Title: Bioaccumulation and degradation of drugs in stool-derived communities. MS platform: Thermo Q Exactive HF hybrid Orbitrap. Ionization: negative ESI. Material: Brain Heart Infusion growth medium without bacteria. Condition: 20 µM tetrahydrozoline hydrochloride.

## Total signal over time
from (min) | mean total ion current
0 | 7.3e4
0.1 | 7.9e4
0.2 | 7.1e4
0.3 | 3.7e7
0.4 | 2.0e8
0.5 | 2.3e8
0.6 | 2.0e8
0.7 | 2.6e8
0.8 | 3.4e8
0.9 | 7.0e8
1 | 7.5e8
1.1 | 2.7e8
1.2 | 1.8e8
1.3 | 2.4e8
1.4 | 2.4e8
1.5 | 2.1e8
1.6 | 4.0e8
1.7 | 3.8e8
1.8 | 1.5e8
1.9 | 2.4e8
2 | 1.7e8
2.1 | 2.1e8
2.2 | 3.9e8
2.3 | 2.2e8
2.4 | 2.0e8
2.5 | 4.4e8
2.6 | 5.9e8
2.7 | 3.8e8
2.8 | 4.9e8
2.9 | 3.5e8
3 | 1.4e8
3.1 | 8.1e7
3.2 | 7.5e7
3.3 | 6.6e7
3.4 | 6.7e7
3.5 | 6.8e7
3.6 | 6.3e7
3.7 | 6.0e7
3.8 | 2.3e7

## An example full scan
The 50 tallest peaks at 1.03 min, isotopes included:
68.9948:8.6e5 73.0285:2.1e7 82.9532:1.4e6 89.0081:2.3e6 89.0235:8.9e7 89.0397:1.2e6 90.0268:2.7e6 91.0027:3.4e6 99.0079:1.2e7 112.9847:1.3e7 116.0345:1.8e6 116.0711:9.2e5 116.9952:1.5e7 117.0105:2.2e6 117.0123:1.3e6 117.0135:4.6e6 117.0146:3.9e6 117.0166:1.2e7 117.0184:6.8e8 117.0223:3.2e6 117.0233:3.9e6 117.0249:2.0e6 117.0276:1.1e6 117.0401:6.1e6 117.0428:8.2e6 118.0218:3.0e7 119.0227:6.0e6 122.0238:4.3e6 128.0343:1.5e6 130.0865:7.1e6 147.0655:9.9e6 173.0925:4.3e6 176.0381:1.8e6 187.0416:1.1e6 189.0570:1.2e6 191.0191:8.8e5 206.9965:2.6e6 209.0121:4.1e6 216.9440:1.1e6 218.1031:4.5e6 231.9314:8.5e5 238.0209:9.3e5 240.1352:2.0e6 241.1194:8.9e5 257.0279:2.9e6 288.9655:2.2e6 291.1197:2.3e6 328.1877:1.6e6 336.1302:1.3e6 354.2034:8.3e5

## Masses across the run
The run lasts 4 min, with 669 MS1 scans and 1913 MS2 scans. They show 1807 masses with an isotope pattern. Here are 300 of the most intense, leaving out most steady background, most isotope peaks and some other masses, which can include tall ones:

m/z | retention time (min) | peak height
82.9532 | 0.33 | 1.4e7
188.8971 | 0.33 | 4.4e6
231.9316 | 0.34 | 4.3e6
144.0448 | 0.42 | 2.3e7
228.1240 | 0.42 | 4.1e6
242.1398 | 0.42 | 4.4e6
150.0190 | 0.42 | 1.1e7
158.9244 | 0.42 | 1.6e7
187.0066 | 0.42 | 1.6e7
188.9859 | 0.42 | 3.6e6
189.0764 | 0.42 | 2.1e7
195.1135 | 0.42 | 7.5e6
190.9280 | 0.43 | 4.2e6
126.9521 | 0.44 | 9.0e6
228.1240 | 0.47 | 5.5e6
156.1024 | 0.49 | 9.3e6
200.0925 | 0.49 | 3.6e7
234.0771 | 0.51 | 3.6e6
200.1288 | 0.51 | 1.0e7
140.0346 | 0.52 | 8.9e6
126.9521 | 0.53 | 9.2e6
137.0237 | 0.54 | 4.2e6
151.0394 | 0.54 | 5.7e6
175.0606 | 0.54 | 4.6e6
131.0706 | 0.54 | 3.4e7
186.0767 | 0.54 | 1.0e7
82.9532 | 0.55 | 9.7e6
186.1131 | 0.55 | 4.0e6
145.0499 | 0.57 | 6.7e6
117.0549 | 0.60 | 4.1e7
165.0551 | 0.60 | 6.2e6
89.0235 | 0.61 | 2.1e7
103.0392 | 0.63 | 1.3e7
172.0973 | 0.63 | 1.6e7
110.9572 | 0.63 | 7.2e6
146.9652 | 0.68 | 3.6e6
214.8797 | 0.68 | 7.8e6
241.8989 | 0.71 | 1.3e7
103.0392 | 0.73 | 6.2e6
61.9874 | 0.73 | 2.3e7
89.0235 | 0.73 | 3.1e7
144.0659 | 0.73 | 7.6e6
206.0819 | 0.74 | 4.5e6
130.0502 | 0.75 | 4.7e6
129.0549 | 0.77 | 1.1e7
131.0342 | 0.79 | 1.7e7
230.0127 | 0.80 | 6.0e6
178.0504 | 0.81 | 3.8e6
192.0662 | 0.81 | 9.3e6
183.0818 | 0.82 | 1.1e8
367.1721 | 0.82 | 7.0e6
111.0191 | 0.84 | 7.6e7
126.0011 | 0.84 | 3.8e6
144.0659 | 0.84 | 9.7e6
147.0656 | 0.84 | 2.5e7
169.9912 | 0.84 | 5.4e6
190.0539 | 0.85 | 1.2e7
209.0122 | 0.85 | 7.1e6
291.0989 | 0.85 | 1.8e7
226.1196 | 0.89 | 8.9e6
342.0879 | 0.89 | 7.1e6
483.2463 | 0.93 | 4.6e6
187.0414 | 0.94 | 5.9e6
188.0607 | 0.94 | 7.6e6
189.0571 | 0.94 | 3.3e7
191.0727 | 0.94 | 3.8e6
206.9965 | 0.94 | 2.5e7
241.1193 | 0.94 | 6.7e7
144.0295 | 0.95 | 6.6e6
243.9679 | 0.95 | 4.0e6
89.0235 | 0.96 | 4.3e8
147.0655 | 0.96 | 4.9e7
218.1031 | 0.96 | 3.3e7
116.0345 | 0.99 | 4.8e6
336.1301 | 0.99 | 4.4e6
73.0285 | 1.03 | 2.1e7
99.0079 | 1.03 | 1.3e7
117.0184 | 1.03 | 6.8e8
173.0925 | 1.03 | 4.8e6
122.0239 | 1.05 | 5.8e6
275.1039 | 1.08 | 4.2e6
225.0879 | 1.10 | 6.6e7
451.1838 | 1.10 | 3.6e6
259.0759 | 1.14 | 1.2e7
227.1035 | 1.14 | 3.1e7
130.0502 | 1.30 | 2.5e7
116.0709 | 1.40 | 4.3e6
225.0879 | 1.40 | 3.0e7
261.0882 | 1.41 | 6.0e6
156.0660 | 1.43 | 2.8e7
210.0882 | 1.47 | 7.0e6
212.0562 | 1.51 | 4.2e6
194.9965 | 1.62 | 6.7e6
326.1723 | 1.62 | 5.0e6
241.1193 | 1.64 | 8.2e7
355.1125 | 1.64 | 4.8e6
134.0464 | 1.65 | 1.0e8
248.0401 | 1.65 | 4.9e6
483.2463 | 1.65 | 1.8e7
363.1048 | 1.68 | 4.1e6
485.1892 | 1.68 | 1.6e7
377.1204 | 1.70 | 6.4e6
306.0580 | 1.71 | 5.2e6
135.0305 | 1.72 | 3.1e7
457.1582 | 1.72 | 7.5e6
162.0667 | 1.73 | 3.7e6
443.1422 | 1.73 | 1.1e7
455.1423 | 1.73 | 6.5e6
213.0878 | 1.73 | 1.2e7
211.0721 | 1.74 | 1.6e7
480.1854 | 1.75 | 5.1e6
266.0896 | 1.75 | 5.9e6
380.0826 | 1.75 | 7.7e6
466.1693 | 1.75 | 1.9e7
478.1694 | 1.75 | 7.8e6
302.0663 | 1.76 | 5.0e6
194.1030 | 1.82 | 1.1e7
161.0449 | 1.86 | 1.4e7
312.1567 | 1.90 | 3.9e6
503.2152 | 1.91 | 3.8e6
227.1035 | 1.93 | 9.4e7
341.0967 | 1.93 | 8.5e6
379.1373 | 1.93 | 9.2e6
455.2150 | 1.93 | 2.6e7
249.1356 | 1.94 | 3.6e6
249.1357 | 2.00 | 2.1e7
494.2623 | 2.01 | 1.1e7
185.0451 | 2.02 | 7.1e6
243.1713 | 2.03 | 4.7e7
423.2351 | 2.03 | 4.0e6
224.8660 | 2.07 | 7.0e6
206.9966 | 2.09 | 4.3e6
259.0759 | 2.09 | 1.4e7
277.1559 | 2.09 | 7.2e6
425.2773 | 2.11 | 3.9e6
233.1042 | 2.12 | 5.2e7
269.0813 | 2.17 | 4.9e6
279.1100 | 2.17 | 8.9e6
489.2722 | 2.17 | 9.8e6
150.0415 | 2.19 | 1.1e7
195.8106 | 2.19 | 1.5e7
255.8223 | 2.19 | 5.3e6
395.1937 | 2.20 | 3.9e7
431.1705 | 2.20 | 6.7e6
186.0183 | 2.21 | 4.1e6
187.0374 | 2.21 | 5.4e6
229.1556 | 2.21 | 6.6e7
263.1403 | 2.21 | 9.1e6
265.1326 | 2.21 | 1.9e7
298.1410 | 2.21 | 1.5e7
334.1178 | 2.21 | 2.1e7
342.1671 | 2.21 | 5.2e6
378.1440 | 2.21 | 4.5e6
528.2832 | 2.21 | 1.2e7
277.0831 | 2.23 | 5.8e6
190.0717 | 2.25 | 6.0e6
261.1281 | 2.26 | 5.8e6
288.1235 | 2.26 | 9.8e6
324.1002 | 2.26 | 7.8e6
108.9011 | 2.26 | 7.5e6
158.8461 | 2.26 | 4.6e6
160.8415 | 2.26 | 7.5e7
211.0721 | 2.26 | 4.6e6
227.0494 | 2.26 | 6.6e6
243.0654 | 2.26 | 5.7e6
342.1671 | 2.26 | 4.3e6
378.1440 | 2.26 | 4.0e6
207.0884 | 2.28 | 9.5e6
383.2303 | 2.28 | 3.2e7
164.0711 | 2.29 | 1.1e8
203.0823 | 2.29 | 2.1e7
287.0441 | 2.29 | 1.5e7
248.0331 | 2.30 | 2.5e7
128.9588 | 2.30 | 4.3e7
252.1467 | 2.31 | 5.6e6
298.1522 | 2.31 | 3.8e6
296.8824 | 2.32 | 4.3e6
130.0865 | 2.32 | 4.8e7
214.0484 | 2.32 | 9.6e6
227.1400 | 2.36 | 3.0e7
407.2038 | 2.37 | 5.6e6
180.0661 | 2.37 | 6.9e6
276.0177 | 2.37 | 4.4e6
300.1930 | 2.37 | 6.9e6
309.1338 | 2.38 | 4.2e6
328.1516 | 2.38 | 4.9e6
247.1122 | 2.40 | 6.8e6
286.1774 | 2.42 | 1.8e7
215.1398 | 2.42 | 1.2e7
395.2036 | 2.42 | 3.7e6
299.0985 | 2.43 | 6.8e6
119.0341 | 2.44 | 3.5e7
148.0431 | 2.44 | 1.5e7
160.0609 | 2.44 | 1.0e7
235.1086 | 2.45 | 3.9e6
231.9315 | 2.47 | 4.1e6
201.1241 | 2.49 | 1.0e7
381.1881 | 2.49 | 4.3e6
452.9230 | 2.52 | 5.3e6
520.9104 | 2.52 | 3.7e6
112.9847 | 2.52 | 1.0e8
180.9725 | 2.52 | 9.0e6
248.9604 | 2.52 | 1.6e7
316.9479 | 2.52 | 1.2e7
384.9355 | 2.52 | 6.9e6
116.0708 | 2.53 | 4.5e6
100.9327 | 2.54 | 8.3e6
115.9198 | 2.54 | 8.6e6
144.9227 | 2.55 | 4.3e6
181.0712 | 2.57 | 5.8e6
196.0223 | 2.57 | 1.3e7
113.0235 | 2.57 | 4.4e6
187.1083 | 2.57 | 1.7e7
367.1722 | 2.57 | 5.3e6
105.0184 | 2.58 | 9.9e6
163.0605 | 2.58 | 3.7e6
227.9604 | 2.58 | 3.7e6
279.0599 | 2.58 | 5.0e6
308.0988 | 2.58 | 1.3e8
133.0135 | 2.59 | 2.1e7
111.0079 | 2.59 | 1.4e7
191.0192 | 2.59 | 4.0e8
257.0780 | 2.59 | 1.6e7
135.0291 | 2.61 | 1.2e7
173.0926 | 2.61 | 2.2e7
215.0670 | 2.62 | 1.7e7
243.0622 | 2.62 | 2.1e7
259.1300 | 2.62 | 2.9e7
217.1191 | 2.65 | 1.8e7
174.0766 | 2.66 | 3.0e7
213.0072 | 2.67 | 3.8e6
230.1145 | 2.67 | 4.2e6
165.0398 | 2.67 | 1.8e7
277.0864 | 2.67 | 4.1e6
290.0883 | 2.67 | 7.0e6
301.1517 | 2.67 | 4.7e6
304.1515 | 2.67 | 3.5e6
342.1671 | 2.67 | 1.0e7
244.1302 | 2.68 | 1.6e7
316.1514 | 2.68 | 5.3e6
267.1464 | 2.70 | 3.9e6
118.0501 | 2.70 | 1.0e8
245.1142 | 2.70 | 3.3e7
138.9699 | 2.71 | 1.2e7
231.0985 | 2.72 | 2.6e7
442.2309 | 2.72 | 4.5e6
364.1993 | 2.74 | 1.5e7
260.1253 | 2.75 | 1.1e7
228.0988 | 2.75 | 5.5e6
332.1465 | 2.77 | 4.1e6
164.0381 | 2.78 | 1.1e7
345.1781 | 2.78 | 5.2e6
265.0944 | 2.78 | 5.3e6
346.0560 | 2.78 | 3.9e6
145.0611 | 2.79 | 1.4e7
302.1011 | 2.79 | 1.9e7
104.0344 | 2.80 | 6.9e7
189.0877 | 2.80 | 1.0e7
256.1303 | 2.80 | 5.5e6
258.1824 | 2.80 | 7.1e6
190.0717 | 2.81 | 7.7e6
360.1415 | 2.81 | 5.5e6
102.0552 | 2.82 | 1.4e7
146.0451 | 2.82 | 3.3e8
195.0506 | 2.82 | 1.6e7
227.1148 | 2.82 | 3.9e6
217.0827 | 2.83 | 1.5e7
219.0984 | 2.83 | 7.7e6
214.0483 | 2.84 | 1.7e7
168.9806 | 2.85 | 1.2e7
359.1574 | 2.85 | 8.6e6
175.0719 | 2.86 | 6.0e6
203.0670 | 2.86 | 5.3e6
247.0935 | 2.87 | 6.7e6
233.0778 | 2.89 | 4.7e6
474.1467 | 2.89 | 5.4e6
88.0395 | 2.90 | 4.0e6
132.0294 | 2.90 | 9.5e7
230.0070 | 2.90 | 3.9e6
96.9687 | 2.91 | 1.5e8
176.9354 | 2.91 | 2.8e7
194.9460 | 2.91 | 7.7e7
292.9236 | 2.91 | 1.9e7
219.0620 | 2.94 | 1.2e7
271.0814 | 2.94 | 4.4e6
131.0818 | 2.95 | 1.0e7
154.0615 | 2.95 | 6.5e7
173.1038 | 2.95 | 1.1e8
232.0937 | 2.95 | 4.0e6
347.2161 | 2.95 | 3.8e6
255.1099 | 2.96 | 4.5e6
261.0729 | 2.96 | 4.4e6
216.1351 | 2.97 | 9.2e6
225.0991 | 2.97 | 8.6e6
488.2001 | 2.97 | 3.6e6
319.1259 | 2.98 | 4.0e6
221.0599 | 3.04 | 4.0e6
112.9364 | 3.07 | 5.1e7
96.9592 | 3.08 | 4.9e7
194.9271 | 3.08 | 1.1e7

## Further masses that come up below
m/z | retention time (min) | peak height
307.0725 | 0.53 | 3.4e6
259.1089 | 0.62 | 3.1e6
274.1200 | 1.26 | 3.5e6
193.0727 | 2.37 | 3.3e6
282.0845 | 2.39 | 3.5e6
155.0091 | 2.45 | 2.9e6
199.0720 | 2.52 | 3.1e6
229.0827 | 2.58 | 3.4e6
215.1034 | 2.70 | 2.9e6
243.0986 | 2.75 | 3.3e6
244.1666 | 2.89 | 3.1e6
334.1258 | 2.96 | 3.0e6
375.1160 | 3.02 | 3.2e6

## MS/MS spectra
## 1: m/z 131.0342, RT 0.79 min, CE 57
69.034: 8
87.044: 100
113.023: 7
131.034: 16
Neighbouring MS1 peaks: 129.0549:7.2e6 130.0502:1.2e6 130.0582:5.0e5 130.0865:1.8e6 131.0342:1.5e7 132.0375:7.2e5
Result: Losses from the precursor: CO2 to 87.044. Fragment formulas: 113.023 C5H5O3-, 87.044 C4H7O2-, 69.034 C4H5O-. Tentatively Glutaric acid, O=C(O)CCCC(=O)O (C5H8O4, [M-H]-). Confidence 0.65.
Possible structures for C5H8O4 [M-H]- (probability): Glutaric acid, O=C(O)CCCC(=O)O 65%; Methylsuccinic acid, CC(CC(=O)O)C(=O)O 4%; 2-hydroxy-2-methyl-3-oxobutanoic acid, CC(=O)C(C)(O)C(=O)O 3%; something else 28%

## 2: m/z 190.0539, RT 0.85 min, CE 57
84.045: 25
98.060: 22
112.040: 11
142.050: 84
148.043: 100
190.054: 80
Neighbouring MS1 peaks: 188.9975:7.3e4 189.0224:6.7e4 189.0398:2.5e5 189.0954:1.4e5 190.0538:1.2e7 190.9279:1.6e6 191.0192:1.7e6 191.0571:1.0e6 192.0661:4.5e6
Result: Fragments: 148.043 C5H10NO2S-, 142.050 C6H8NO3-, 112.040 C5H6NO2-, 98.060 C5H8NO-, 84.045 C4H6NO-. Level 2: N-acetyl-dl-methionine | C7H13NO3S | [M-H]- | CSCCC(N=C(C)O)C(=O)O

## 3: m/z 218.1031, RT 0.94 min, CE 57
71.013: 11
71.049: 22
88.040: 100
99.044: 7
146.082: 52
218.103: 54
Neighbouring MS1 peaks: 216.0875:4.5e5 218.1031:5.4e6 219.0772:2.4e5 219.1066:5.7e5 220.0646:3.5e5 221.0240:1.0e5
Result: Fragment formulas: 146.082 C6H12NO3-, 88.040 C3H6NO2-. [M-H]- of pantothenic acid (C9H17NO5); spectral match. CC(C)(CO)C(O)C(=O)NCCC(=O)O

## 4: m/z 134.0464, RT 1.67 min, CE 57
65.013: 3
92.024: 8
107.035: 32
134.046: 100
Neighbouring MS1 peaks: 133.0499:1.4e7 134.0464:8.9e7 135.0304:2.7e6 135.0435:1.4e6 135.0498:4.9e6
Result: Losses from the precursor: HCN to 107.035. Tentatively Adenine, Nc1nc[nH]c2ncnc1-2 (C5H5N5, [M-H]-). This scan alone may not settle the call. Confidence 0.61.
Possible structures for C5H5N5 [M-H]- (probability): Adenine, Nc1nc[nH]c2ncnc1-2 61%; something else 39%

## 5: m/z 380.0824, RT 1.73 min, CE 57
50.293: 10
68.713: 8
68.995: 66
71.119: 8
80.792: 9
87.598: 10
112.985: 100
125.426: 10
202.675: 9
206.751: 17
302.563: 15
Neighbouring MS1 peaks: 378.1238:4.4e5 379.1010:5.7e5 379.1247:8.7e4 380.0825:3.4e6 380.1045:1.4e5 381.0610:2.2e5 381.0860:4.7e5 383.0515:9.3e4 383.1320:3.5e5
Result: Likely Adenosine, Nc1ncnc2c1ncn2C1OC(CO)C(O)C1O (C10H13N5O4, [M+CF3COO]-). Another ion of the same compound would help confirm this. Confidence 0.73.

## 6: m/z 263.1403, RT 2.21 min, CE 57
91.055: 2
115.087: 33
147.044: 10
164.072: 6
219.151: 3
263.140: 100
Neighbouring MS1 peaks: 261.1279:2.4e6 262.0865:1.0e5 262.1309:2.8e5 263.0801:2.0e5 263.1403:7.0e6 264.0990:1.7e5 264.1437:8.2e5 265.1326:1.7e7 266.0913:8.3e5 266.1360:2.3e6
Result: The precursor loses CO2 (carbon dioxide) to 219.151. Neutral formula C14H20N2O3 ([M-H]-); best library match Valylphenylalanine, SMILES O=C(O)C(Cc1ccccc1)NC(=O)C(N)C(C)C.

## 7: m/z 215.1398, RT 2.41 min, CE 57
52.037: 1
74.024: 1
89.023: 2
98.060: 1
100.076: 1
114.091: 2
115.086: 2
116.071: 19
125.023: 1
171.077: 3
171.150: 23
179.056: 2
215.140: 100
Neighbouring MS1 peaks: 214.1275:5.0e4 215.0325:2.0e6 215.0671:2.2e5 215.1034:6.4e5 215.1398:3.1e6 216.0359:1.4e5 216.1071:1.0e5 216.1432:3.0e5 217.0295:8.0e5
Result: Losses from the precursor: CO2 to 171.150. [M-H]- of C10H20N2O3; a weak lead is Valylvaline, CC(C)C(N)C(=O)NC(C(=O)O)C(C)C or something close to it. Confidence 0.54.

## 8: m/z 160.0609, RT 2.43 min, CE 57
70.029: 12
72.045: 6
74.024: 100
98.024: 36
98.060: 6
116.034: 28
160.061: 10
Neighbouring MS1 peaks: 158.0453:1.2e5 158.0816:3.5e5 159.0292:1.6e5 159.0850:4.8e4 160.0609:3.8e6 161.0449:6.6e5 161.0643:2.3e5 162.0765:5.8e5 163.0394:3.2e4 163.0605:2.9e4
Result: Peaks explained: 98.024 C4H4NO2-, 74.024 C2H4NO2-. C6H11NO4, [M-H]-, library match (level 2). SMILES CC(=O)NC(C(=O)O)C(C)O

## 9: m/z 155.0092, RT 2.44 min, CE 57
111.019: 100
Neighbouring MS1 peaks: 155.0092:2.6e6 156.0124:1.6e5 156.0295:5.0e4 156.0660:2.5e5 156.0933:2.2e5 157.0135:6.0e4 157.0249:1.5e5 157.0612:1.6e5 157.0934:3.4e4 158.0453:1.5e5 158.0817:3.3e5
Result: Losses from the precursor: CO2 to 111.019. Likely Orotic acid, O=C(O)c1cc(O)nc(O)n1 (C5H4N2O4, [M-H]-). Confidence 0.73.
Possible structures for C5H4N2O4 [M-H]- (probability): Orotic acid, O=C(O)c1cc(O)nc(O)n1 73%; something else 27%

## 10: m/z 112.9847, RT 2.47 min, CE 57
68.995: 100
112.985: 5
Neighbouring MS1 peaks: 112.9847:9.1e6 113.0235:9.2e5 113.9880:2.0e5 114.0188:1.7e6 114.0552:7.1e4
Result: Losses from the precursor: CO2 to 68.995. Likely Trifluoroacetic acid, O=C(O)C(F)(F)F (C2HF3O2, [M-H]-). Confidence 0.82. Class: Carboxylic acids and derivatives.
Possible structures for C2HF3O2 [M-H]- (probability): Trifluoroacetic acid, O=C(O)C(F)(F)F 82%; something else 18%

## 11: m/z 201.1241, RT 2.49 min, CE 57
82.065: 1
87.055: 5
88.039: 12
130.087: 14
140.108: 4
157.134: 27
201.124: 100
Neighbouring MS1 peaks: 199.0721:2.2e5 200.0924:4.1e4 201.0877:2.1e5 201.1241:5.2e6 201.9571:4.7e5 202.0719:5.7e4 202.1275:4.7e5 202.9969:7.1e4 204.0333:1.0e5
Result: Losses: CO2 (carbon dioxide) to 157.134. Level 2: Ala-Leu | C9H18N2O3 | [M-H]- | CC(C)CC(NC(=O)C(C)N)C(=O)O Could also be Ala-Ile (CCC(C)C(NC(=O)C(C)N)C(=O)O).

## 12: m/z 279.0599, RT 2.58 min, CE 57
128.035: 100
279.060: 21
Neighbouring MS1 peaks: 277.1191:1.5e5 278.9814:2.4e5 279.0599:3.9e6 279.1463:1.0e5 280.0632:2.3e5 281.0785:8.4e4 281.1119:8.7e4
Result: [M+Na-2H]- of C10H14N2O6; a weak lead is PyroGlu-Glu, O=C(O)CCC(NC(=O)C1CCC(=O)N1)C(=O)O or something close to it. Another ion of the same compound would help confirm this. Confidence 0.65.

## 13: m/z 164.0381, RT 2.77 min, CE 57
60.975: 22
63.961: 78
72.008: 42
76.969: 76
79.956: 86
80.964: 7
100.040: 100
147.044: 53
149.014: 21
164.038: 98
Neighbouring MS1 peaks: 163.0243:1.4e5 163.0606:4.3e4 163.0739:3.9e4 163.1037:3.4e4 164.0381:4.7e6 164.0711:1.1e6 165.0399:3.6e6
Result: Peaks explained: 100.040 C4H6NO2-, 76.969 CHO2S-, 72.008 C2H2NO2-. [M-H]-, C5H11NO3S, CS(=O)CCC(N)C(=O)O, Methionine sulfoxide [level 2]

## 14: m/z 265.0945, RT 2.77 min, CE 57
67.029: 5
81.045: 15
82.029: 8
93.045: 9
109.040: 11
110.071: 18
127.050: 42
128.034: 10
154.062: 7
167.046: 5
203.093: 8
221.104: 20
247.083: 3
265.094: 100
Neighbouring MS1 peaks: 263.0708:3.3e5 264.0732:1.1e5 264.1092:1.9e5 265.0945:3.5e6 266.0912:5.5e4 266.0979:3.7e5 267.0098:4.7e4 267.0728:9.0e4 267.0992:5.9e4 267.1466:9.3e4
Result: Losses from the precursor: CO2 to 221.104. Fragments: 221.104 C10H13N4O2-, 127.050 C5H7N2O2-. [M-H]- of C11H14N4O4; probably O=C1CCC(C(=O)NC(Cc2cnc[nH]2)C(=O)O)N1 or a near isomer. Confidence 0.71.

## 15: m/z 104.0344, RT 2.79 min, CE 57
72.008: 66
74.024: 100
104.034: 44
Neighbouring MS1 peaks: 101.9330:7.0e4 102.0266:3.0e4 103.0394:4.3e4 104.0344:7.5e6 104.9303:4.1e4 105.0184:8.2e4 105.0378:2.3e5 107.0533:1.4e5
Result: Losses from the precursor: CH2O to 74.024, CH4O to 72.008. Likely SERINE, NC(CO)C(=O)O (C3H7NO3, [M-H]-). This scan alone may not settle the call. Confidence 0.86.
Possible structures for C3H7NO3 [M-H]- (probability): SERINE, NC(CO)C(=O)O 86%; something else 14%

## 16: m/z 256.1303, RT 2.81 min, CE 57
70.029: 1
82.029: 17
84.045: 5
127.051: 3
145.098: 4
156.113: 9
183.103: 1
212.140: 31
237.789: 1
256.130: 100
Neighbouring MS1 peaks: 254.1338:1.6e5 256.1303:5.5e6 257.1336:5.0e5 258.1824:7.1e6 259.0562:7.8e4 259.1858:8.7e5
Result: Losses from the precursor: CO2 to 212.140. Peaks explained: 212.140 C10H18N3O2-, 82.029 C4H4NO-. [M-H]- of C11H19N3O4; probably PyroGlu-Lys, NCCCCC(NC(=O)C1CCC(=O)N1)C(=O)O or a near isomer. Confidence 0.70.

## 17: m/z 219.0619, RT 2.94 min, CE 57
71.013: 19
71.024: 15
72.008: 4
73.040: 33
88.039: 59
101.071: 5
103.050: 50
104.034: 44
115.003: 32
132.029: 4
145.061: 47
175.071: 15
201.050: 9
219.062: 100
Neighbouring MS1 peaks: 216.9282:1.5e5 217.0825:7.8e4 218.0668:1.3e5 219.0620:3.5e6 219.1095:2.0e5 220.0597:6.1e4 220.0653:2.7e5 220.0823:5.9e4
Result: Losses from the precursor: H2O to 201.050, CO2 to 175.071, C2H2O3 to 145.061. Peaks explained: 145.061 C5H9N2O3-, 115.003 C4H3O4-, 104.034 C3H6NO3-, 103.050 C3H7N2O2-, 88.039 C3H6NO2-, 73.040 C2H5N2O-. [M-H]- of C7H12N2O6; a weak lead is H-ser-asp-oh, NC(CO)C(=O)NC(CC(=O)O)C(=O)O or something close to it. Confidence 0.63.

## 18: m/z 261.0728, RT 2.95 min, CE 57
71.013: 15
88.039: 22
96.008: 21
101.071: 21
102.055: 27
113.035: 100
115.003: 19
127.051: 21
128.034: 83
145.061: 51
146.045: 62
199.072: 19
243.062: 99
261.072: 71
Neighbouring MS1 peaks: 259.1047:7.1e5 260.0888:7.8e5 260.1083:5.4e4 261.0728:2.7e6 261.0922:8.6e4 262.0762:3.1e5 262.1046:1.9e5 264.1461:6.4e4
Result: Peaks explained: 243.062 C9H11N2O6-, 113.035 C4H5N2O2-. Level 3: C9H14N2O7 | [M-H]- | Asp-Glu or isomer | NC(CC(=O)O)C(=O)NC(CCC(=O)O)C(=O)O

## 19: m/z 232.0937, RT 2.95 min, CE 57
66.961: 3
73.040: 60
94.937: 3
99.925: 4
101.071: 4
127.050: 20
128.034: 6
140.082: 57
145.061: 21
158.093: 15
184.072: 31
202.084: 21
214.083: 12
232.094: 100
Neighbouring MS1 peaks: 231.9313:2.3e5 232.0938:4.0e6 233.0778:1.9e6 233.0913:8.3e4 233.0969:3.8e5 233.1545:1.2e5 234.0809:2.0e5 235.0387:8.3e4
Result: Losses from the precursor: H2O to 214.083, CH2O to 202.084, C2H2O3 to 158.093. Assigned product ions: 140.082 C6H10N3O-, 73.040 C2H5N2O-. [M-H]- of C8H15N3O5; a weak lead is Ser-Gln, NC(=O)CCC(NC(=O)C(N)CO)C(=O)O or something close to it. Confidence 0.70.

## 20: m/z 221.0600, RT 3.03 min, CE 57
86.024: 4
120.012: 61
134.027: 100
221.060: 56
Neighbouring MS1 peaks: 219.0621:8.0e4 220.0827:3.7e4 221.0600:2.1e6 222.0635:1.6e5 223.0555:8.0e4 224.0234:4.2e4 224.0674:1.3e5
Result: Assigned ions: 134.027 C4H8NO2S-, 120.012 C3H6NO2S-, 86.024 C3H4NO2-. Cystathionine, NC(CCSCC(N)C(=O)O)C(=O)O; C7H14N2O4S, [M-H]-. No standard was run. Confidence 0.96. Class: Carboxylic acids and derivatives.
Possible structures for C7H14N2O4S [M-H]- (probability): Cystathionine, NC(CCSCC(N)C(=O)O)C(=O)O 96%; something else 4%

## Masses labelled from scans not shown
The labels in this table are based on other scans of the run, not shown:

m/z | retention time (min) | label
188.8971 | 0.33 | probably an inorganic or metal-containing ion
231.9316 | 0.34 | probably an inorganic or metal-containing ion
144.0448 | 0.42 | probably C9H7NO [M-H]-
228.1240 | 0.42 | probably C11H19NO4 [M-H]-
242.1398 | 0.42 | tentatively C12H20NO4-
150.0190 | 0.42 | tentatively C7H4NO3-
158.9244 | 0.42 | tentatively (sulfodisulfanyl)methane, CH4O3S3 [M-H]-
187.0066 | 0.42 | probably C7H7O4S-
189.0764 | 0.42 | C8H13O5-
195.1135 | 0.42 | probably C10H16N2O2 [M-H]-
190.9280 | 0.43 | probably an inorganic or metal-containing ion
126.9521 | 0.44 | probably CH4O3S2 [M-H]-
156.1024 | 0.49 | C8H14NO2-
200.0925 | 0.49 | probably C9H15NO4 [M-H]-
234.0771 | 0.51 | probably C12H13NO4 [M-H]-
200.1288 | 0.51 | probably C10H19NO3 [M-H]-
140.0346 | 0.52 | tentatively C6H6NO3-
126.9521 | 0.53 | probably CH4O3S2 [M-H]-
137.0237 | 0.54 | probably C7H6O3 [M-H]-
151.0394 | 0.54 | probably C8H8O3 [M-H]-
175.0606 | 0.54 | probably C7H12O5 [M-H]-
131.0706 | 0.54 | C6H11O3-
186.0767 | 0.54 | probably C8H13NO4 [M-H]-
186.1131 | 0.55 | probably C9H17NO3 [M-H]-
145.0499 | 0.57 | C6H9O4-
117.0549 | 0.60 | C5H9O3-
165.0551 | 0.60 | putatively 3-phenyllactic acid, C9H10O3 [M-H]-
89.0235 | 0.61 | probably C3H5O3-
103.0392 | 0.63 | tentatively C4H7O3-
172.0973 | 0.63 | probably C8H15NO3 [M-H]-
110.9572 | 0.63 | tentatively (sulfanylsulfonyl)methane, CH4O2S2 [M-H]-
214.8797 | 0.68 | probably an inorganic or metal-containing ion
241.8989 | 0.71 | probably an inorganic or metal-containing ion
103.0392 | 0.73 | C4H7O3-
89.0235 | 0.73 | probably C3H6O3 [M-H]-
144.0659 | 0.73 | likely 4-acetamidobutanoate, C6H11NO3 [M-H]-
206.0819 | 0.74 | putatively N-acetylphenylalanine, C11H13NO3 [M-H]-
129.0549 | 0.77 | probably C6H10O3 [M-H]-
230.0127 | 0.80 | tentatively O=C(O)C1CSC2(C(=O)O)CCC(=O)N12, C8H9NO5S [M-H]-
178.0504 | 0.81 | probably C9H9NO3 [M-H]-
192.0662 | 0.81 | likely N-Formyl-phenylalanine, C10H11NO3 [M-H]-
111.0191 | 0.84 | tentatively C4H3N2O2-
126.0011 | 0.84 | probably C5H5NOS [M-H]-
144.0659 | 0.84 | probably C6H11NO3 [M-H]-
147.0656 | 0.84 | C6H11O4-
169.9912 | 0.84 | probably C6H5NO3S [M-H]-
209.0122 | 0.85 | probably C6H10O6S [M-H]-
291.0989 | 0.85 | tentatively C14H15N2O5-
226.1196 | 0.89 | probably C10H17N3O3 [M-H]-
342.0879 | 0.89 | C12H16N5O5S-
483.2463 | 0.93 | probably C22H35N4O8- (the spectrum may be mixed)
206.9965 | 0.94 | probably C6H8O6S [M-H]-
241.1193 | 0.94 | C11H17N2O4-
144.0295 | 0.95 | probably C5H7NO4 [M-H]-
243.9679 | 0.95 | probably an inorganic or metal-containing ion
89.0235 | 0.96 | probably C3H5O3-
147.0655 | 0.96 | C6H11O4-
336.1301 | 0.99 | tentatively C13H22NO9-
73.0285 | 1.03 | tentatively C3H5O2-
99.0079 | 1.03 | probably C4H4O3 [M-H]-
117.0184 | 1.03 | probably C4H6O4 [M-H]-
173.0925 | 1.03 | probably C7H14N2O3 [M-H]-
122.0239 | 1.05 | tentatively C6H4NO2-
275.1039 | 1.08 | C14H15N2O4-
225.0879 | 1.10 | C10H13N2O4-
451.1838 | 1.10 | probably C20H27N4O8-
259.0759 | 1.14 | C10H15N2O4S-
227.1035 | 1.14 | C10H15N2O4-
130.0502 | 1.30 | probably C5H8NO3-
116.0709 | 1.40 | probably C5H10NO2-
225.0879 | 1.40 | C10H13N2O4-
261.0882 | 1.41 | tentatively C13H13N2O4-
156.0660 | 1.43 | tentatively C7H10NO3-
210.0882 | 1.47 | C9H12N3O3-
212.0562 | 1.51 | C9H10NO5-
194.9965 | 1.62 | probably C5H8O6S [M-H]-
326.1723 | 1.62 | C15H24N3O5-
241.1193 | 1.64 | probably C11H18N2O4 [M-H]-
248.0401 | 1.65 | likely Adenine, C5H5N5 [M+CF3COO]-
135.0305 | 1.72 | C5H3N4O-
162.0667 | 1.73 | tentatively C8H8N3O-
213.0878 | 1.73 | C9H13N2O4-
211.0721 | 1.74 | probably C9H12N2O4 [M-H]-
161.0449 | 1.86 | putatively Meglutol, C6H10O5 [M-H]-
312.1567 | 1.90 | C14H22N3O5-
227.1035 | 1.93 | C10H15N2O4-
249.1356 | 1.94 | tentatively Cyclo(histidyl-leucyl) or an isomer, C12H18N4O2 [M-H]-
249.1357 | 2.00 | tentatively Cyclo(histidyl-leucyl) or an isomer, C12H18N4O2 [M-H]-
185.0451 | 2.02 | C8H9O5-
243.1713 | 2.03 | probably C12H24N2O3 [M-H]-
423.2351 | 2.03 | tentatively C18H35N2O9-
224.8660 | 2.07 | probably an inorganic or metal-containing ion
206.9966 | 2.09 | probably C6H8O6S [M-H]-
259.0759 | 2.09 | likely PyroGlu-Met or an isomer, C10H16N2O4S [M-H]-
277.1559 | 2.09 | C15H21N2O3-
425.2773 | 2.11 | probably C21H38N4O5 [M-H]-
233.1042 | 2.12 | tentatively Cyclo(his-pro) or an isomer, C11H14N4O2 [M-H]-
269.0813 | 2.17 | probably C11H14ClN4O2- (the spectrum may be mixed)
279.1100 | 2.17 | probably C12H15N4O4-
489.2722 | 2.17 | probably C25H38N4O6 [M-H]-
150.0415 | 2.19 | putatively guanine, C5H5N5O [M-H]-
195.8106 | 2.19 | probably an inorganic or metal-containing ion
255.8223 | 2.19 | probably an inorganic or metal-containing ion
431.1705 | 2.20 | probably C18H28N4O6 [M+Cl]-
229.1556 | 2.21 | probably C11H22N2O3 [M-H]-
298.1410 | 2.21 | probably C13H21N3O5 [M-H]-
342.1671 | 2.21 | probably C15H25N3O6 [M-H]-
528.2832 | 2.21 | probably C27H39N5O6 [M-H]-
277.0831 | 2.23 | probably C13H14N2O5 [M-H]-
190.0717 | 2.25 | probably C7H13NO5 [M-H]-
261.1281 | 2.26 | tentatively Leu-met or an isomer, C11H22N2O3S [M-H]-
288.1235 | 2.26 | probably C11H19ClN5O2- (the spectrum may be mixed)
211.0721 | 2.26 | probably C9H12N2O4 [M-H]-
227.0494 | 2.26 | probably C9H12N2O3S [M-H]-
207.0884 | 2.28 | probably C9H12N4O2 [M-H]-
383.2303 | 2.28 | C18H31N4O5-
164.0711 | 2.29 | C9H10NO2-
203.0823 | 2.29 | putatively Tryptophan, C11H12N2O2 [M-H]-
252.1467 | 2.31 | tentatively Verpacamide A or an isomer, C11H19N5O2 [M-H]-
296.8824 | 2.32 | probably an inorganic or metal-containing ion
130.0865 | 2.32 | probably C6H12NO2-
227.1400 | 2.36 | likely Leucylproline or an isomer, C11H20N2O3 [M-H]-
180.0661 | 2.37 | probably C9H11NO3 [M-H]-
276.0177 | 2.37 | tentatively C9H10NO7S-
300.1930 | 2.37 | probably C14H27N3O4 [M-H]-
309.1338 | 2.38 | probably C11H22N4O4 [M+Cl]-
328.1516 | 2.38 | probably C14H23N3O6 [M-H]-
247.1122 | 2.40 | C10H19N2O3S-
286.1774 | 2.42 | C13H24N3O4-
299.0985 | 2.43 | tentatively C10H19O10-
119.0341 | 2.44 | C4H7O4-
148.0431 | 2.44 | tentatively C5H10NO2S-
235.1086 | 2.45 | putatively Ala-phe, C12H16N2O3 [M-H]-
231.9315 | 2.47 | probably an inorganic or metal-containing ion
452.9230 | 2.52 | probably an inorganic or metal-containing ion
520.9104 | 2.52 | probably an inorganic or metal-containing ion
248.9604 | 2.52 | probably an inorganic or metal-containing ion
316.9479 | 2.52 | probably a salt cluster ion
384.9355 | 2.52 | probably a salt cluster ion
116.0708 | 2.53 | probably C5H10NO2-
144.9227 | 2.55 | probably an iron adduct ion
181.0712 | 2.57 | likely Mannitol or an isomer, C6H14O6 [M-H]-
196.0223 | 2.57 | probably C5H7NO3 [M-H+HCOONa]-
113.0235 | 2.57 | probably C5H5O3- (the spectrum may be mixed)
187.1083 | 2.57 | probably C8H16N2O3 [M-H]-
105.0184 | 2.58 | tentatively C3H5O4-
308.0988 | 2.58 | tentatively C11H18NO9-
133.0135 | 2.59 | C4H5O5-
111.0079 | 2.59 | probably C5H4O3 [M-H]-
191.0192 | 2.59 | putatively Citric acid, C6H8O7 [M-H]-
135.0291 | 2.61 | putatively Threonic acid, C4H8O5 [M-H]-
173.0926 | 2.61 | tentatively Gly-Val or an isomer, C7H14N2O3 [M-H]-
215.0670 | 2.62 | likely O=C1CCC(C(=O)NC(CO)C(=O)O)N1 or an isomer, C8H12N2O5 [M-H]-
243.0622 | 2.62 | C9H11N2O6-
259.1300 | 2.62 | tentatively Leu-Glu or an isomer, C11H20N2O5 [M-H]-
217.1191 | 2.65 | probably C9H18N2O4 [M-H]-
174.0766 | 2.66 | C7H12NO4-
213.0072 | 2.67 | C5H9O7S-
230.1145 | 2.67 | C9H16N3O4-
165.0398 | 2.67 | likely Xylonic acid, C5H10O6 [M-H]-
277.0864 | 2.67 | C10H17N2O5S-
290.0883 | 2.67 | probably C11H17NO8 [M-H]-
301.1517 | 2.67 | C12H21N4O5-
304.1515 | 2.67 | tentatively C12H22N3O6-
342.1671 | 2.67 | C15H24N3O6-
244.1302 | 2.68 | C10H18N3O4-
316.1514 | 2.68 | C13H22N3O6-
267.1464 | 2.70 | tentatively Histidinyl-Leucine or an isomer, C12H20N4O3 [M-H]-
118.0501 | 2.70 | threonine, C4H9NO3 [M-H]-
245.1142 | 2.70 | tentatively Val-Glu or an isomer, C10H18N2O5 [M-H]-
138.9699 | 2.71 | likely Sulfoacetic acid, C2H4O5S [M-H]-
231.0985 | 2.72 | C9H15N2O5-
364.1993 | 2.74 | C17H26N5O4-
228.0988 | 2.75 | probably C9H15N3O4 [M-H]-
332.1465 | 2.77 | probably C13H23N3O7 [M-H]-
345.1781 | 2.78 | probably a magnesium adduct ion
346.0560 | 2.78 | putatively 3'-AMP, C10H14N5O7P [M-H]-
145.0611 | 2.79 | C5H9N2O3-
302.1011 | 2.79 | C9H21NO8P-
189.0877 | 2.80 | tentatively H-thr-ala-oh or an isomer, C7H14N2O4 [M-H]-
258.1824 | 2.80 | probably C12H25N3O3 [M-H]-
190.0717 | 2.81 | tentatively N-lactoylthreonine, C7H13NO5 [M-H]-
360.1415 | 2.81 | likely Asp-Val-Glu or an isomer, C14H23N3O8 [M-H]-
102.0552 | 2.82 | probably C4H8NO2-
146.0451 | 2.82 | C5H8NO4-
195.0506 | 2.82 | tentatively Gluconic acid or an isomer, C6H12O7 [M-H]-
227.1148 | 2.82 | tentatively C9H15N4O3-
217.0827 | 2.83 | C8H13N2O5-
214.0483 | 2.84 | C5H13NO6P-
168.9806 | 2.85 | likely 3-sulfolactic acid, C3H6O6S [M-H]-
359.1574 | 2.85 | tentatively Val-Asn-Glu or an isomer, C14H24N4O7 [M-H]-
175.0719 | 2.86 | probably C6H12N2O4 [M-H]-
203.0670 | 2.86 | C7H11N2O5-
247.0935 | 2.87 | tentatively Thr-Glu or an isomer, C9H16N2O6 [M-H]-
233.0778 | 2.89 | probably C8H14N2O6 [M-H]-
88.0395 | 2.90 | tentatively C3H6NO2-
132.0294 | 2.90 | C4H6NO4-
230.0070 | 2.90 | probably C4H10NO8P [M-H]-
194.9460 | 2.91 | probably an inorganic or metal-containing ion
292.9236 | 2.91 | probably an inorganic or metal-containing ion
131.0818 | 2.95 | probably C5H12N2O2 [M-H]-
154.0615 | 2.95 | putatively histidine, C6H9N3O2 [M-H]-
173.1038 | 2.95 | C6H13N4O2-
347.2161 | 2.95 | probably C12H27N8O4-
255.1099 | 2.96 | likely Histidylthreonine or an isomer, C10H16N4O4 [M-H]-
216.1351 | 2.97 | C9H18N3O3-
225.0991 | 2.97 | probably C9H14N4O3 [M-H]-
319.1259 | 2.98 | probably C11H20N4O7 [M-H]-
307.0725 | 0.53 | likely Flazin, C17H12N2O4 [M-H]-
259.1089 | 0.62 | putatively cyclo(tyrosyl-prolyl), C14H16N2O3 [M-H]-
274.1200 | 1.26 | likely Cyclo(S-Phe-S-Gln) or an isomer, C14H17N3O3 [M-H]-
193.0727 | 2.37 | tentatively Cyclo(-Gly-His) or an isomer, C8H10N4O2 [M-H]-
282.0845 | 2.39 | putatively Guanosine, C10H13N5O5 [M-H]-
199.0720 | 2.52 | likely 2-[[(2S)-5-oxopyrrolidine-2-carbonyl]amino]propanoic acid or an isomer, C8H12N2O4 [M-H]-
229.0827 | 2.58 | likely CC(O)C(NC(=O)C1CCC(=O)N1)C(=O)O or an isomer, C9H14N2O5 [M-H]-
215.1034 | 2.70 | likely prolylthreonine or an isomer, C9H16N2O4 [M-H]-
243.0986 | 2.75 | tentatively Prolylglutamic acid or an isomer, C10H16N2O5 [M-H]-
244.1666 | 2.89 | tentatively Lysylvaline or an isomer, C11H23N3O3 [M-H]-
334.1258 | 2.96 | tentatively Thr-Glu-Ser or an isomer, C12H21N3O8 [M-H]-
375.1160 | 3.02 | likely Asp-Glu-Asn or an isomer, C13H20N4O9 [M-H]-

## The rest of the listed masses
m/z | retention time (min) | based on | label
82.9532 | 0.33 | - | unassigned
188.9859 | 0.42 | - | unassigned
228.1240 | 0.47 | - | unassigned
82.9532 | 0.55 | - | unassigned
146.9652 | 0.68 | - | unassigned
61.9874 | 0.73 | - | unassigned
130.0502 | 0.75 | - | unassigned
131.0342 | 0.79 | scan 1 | tentatively Glutaric acid, C5H8O4 [M-H]-
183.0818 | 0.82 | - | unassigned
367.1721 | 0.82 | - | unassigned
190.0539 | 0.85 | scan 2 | putatively N-acetyl-dl-methionine, C7H13NO3S [M-H]-
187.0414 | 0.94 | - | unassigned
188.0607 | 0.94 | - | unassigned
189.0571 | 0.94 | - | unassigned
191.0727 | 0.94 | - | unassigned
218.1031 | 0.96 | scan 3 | putatively pantothenic acid, C9H17NO5 [M-H]-
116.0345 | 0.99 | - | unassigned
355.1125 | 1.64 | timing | probably [M+CF3COO]- of the molecule that gives 241.1193 (C11H18N2O4)
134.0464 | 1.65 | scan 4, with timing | probably [M-H]- of the molecule that gives 248.0401 (likely Adenine)
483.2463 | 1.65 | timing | probably [2M-H]- of the molecule that gives 241.1193 (C11H18N2O4)
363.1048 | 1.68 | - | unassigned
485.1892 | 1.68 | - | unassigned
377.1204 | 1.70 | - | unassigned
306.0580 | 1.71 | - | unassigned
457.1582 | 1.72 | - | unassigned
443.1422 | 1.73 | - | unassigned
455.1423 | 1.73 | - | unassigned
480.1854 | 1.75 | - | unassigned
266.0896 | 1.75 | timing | probably [M-H]- of the molecule that gives 380.0826 (likely Adenosine)
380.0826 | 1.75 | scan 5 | likely Adenosine, C10H13N5O4 [M+CF3COO]-
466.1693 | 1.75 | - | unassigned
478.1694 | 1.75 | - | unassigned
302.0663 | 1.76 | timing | probably [M+Cl]- of the molecule that gives 380.0826 (likely Adenosine)
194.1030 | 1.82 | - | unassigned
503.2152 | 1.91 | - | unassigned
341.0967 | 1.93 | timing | probably [M+CF3COO]- of the molecule that gives 227.1035 (C10H16N2O4)
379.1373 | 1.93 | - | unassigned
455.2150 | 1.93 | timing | probably [2M-H]- of the molecule that gives 227.1035 (C10H16N2O4)
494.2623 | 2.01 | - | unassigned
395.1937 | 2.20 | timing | probably [M-H]- of the molecule that gives 431.1705 (C18H28N4O6)
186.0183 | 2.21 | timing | probably [M+Cl]- of the molecule that gives 150.0415 (putatively guanine)
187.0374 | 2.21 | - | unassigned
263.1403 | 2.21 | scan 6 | putatively Valylphenylalanine, C14H20N2O3 [M-H]-
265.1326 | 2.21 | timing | probably [M+Cl]- of the molecule that gives 229.1556 (C11H22N2O3)
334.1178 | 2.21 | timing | probably [M+Cl]- of the molecule that gives 298.1410 (C13H21N3O5)
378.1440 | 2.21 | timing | probably [M+Cl]- of the molecule that gives 342.1671 (C15H25N3O6)
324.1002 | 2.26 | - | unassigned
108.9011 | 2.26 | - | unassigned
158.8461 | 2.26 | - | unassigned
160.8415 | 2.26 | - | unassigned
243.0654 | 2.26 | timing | probably [M+Cl]- of the molecule that gives 207.0884 (C9H12N4O2)
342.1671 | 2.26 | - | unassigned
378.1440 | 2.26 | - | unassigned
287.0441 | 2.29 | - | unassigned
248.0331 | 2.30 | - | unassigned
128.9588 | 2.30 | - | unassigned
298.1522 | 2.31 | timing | probably [M+HCOO]- of the molecule that gives 252.1467 (tentatively Verpacamide A or an isomer)
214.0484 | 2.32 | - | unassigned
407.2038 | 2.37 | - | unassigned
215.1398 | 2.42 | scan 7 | tentatively Valylvaline or an isomer, C10H20N2O3 [M-H]-
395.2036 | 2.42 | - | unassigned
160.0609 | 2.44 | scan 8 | putatively CC(=O)NC(C(=O)O)C(C)O, C6H11NO4 [M-H]-
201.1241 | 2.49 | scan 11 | putatively Ala-Leu or an isomer, C9H18N2O3 [M-H]-
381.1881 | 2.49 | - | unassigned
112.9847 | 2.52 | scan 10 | likely Trifluoroacetic acid, C2HF3O2 [M-H]-, usually a lab contaminant
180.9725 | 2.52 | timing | probably [M-H+HCOONa]- of the molecule that gives 112.9847 (likely Trifluoroacetic acid), usually a lab contaminant
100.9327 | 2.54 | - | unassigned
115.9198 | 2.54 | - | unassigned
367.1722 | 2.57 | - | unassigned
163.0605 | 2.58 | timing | probably [M-H-H2O]- of the molecule that gives 181.0712 (likely Mannitol or an isomer)
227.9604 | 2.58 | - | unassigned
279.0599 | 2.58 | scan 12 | tentatively PyroGlu-Glu or an isomer, C10H14N2O6 [M+Na-2H]-
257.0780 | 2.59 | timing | probably [M-H]- of the molecule that gives 279.0599 (tentatively PyroGlu-Glu or an isomer)
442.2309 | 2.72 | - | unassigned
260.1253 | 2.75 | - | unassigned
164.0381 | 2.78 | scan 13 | putatively Methionine sulfoxide, C5H11NO3S [M-H]-
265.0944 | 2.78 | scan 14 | likely O=C1CCC(C(=O)NC(Cc2cnc[nH]2)C(=O)O)N1 or an isomer, C11H14N4O4 [M-H]-
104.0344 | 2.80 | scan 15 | likely SERINE, C3H7NO3 [M-H]-
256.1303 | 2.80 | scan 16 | likely PyroGlu-Lys or an isomer, C11H19N3O4 [M-H]-
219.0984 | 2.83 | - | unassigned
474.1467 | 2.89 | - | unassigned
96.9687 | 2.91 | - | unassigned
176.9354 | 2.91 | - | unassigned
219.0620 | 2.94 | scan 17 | tentatively H-ser-asp-oh or an isomer, C7H12N2O6 [M-H]-
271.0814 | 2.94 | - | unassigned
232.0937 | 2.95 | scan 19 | tentatively Ser-Gln or an isomer, C8H15N3O5 [M-H]-
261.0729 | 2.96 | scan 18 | tentatively Asp-Glu or an isomer, C9H14N2O7 [M-H]-
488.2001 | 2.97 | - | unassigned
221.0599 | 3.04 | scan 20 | Cystathionine, C7H14N2O4S [M-H]-
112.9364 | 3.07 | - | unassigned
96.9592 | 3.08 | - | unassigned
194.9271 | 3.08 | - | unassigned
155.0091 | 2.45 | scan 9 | likely Orotic acid, C5H4N2O4 [M-H]-

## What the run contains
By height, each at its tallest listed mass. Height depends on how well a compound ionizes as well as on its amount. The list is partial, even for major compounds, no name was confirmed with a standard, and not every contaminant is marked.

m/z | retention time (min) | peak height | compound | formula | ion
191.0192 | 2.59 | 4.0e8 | putatively Citric acid | C6H8O7 | [M-H]-
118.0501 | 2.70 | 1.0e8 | threonine | C4H9NO3 | [M-H]-
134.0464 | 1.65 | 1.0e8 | likely Adenine | C5H5N5 | probably [M-H]-
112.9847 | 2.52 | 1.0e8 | likely Trifluoroacetic acid, usually a lab contaminant | C2HF3O2 | [M-H]-
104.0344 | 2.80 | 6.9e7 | likely SERINE | C3H7NO3 | [M-H]-
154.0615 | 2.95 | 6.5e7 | putatively histidine | C6H9N3O2 | [M-H]-
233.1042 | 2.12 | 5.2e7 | tentatively Cyclo(his-pro) or an isomer | C11H14N4O2 | [M-H]-
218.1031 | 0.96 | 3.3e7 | putatively pantothenic acid | C9H17NO5 | [M-H]-
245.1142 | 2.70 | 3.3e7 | tentatively Val-Glu or an isomer | C10H18N2O5 | [M-H]-
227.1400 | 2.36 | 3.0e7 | likely Leucylproline or an isomer | C11H20N2O3 | [M-H]-
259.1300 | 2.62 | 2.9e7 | tentatively Leu-Glu or an isomer | C11H20N2O5 | [M-H]-
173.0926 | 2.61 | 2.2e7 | tentatively Gly-Val or an isomer | C7H14N2O3 | [M-H]-
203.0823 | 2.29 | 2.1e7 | putatively Tryptophan | C11H12N2O2 | [M-H]-
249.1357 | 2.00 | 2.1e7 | tentatively Cyclo(histidyl-leucyl) or an isomer | C12H18N4O2 | [M-H]-
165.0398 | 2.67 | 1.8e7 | likely Xylonic acid | C5H10O6 | [M-H]-
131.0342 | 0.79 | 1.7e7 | tentatively Glutaric acid | C5H8O4 | [M-H]-
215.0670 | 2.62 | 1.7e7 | likely O=C1CCC(C(=O)NC(CO)C(=O)O)N1 or an isomer | C8H12N2O5 | [M-H]-
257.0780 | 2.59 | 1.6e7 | tentatively PyroGlu-Glu or an isomer | C10H14N2O6 | probably [M-H]-
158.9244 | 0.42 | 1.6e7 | tentatively (sulfodisulfanyl)methane | CH4O3S3 | [M-H]-
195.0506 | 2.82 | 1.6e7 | tentatively Gluconic acid or an isomer | C6H12O7 | [M-H]-
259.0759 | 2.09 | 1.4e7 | likely PyroGlu-Met or an isomer | C10H16N2O4S | [M-H]-
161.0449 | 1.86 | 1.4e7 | putatively Meglutol | C6H10O5 | [M-H]-
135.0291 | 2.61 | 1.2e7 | putatively Threonic acid | C4H8O5 | [M-H]-
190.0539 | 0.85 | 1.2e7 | putatively N-acetyl-dl-methionine | C7H13NO3S | [M-H]-
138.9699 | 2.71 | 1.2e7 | likely Sulfoacetic acid | C2H4O5S | [M-H]-
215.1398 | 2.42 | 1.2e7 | tentatively Valylvaline or an isomer | C10H20N2O3 | [M-H]-
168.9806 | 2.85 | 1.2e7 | likely 3-sulfolactic acid | C3H6O6S | [M-H]-
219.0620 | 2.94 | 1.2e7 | tentatively H-ser-asp-oh or an isomer | C7H12N2O6 | [M-H]-
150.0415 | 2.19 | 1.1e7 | putatively guanine | C5H5N5O | [M-H]-
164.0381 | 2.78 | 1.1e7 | putatively Methionine sulfoxide | C5H11NO3S | [M-H]-
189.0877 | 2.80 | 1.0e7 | tentatively H-thr-ala-oh or an isomer | C7H14N2O4 | [M-H]-
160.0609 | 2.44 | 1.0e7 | putatively CC(=O)NC(C(=O)O)C(C)O | C6H11NO4 | [M-H]-
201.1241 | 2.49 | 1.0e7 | putatively Ala-Leu or an isomer | C9H18N2O3 | [M-H]-
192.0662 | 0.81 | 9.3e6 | likely N-Formyl-phenylalanine | C10H11NO3 | [M-H]-
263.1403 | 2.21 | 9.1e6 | putatively Valylphenylalanine | C14H20N2O3 | [M-H]-
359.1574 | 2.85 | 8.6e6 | tentatively Val-Asn-Glu or an isomer | C14H24N4O7 | [M-H]-
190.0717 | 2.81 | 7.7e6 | tentatively N-lactoylthreonine | C7H13NO5 | [M-H]-
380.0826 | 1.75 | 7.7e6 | likely Adenosine | C10H13N5O4 | [M+CF3COO]-
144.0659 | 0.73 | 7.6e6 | likely 4-acetamidobutanoate | C6H11NO3 | [M-H]-
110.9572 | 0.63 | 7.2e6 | tentatively (sulfanylsulfonyl)methane | CH4O2S2 | [M-H]-
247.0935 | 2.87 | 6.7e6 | tentatively Thr-Glu or an isomer | C9H16N2O6 | [M-H]-
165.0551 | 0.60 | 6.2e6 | putatively 3-phenyllactic acid | C9H10O3 | [M-H]-
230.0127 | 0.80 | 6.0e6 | tentatively O=C(O)C1CSC2(C(=O)O)CCC(=O)N12 | C8H9NO5S | [M-H]-
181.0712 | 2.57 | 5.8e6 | likely Mannitol or an isomer | C6H14O6 | [M-H]-
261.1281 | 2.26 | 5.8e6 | tentatively Leu-met or an isomer | C11H22N2O3S | [M-H]-
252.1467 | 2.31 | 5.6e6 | tentatively Verpacamide A or an isomer | C11H19N5O2 | [M-H]-
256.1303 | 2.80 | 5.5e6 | likely PyroGlu-Lys or an isomer | C11H19N3O4 | [M-H]-
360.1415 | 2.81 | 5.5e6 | likely Asp-Val-Glu or an isomer | C14H23N3O8 | [M-H]-
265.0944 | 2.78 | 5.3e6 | likely O=C1CCC(C(=O)NC(Cc2cnc[nH]2)C(=O)O)N1 or an isomer | C11H14N4O4 | [M-H]-
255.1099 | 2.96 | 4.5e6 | likely Histidylthreonine or an isomer | C10H16N4O4 | [M-H]-
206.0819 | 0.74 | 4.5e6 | putatively N-acetylphenylalanine | C11H13NO3 | [M-H]-
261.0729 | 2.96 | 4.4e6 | tentatively Asp-Glu or an isomer | C9H14N2O7 | [M-H]-
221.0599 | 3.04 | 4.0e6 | Cystathionine | C7H14N2O4S | [M-H]-
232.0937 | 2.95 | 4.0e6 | tentatively Ser-Gln or an isomer | C8H15N3O5 | [M-H]-
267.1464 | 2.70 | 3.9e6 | tentatively Histidinyl-Leucine or an isomer | C12H20N4O3 | [M-H]-
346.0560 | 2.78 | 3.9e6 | putatively 3'-AMP | C10H14N5O7P | [M-H]-
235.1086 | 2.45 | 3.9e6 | putatively Ala-phe | C12H16N2O3 | [M-H]-
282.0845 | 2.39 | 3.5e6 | putatively Guanosine | C10H13N5O5 | [M-H]-
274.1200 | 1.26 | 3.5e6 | likely Cyclo(S-Phe-S-Gln) or an isomer | C14H17N3O3 | [M-H]-
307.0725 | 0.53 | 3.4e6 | likely Flazin | C17H12N2O4 | [M-H]-
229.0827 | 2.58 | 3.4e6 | likely CC(O)C(NC(=O)C1CCC(=O)N1)C(=O)O or an isomer | C9H14N2O5 | [M-H]-
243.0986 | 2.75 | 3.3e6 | tentatively Prolylglutamic acid or an isomer | C10H16N2O5 | [M-H]-
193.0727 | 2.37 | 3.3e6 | tentatively Cyclo(-Gly-His) or an isomer | C8H10N4O2 | [M-H]-
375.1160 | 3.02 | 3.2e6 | likely Asp-Glu-Asn or an isomer | C13H20N4O9 | [M-H]-
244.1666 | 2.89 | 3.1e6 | tentatively Lysylvaline or an isomer | C11H23N3O3 | [M-H]-
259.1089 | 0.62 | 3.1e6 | putatively cyclo(tyrosyl-prolyl) | C14H16N2O3 | [M-H]-
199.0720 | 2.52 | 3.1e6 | likely 2-[[(2S)-5-oxopyrrolidine-2-carbonyl]amino]propanoic acid or an isomer | C8H12N2O4 | [M-H]-
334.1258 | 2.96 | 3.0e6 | tentatively Thr-Glu-Ser or an isomer | C12H21N3O8 | [M-H]-
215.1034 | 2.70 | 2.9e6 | likely prolylthreonine or an isomer | C9H16N2O4 | [M-H]-
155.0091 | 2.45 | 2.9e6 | likely Orotic acid | C5H4N2O4 | [M-H]-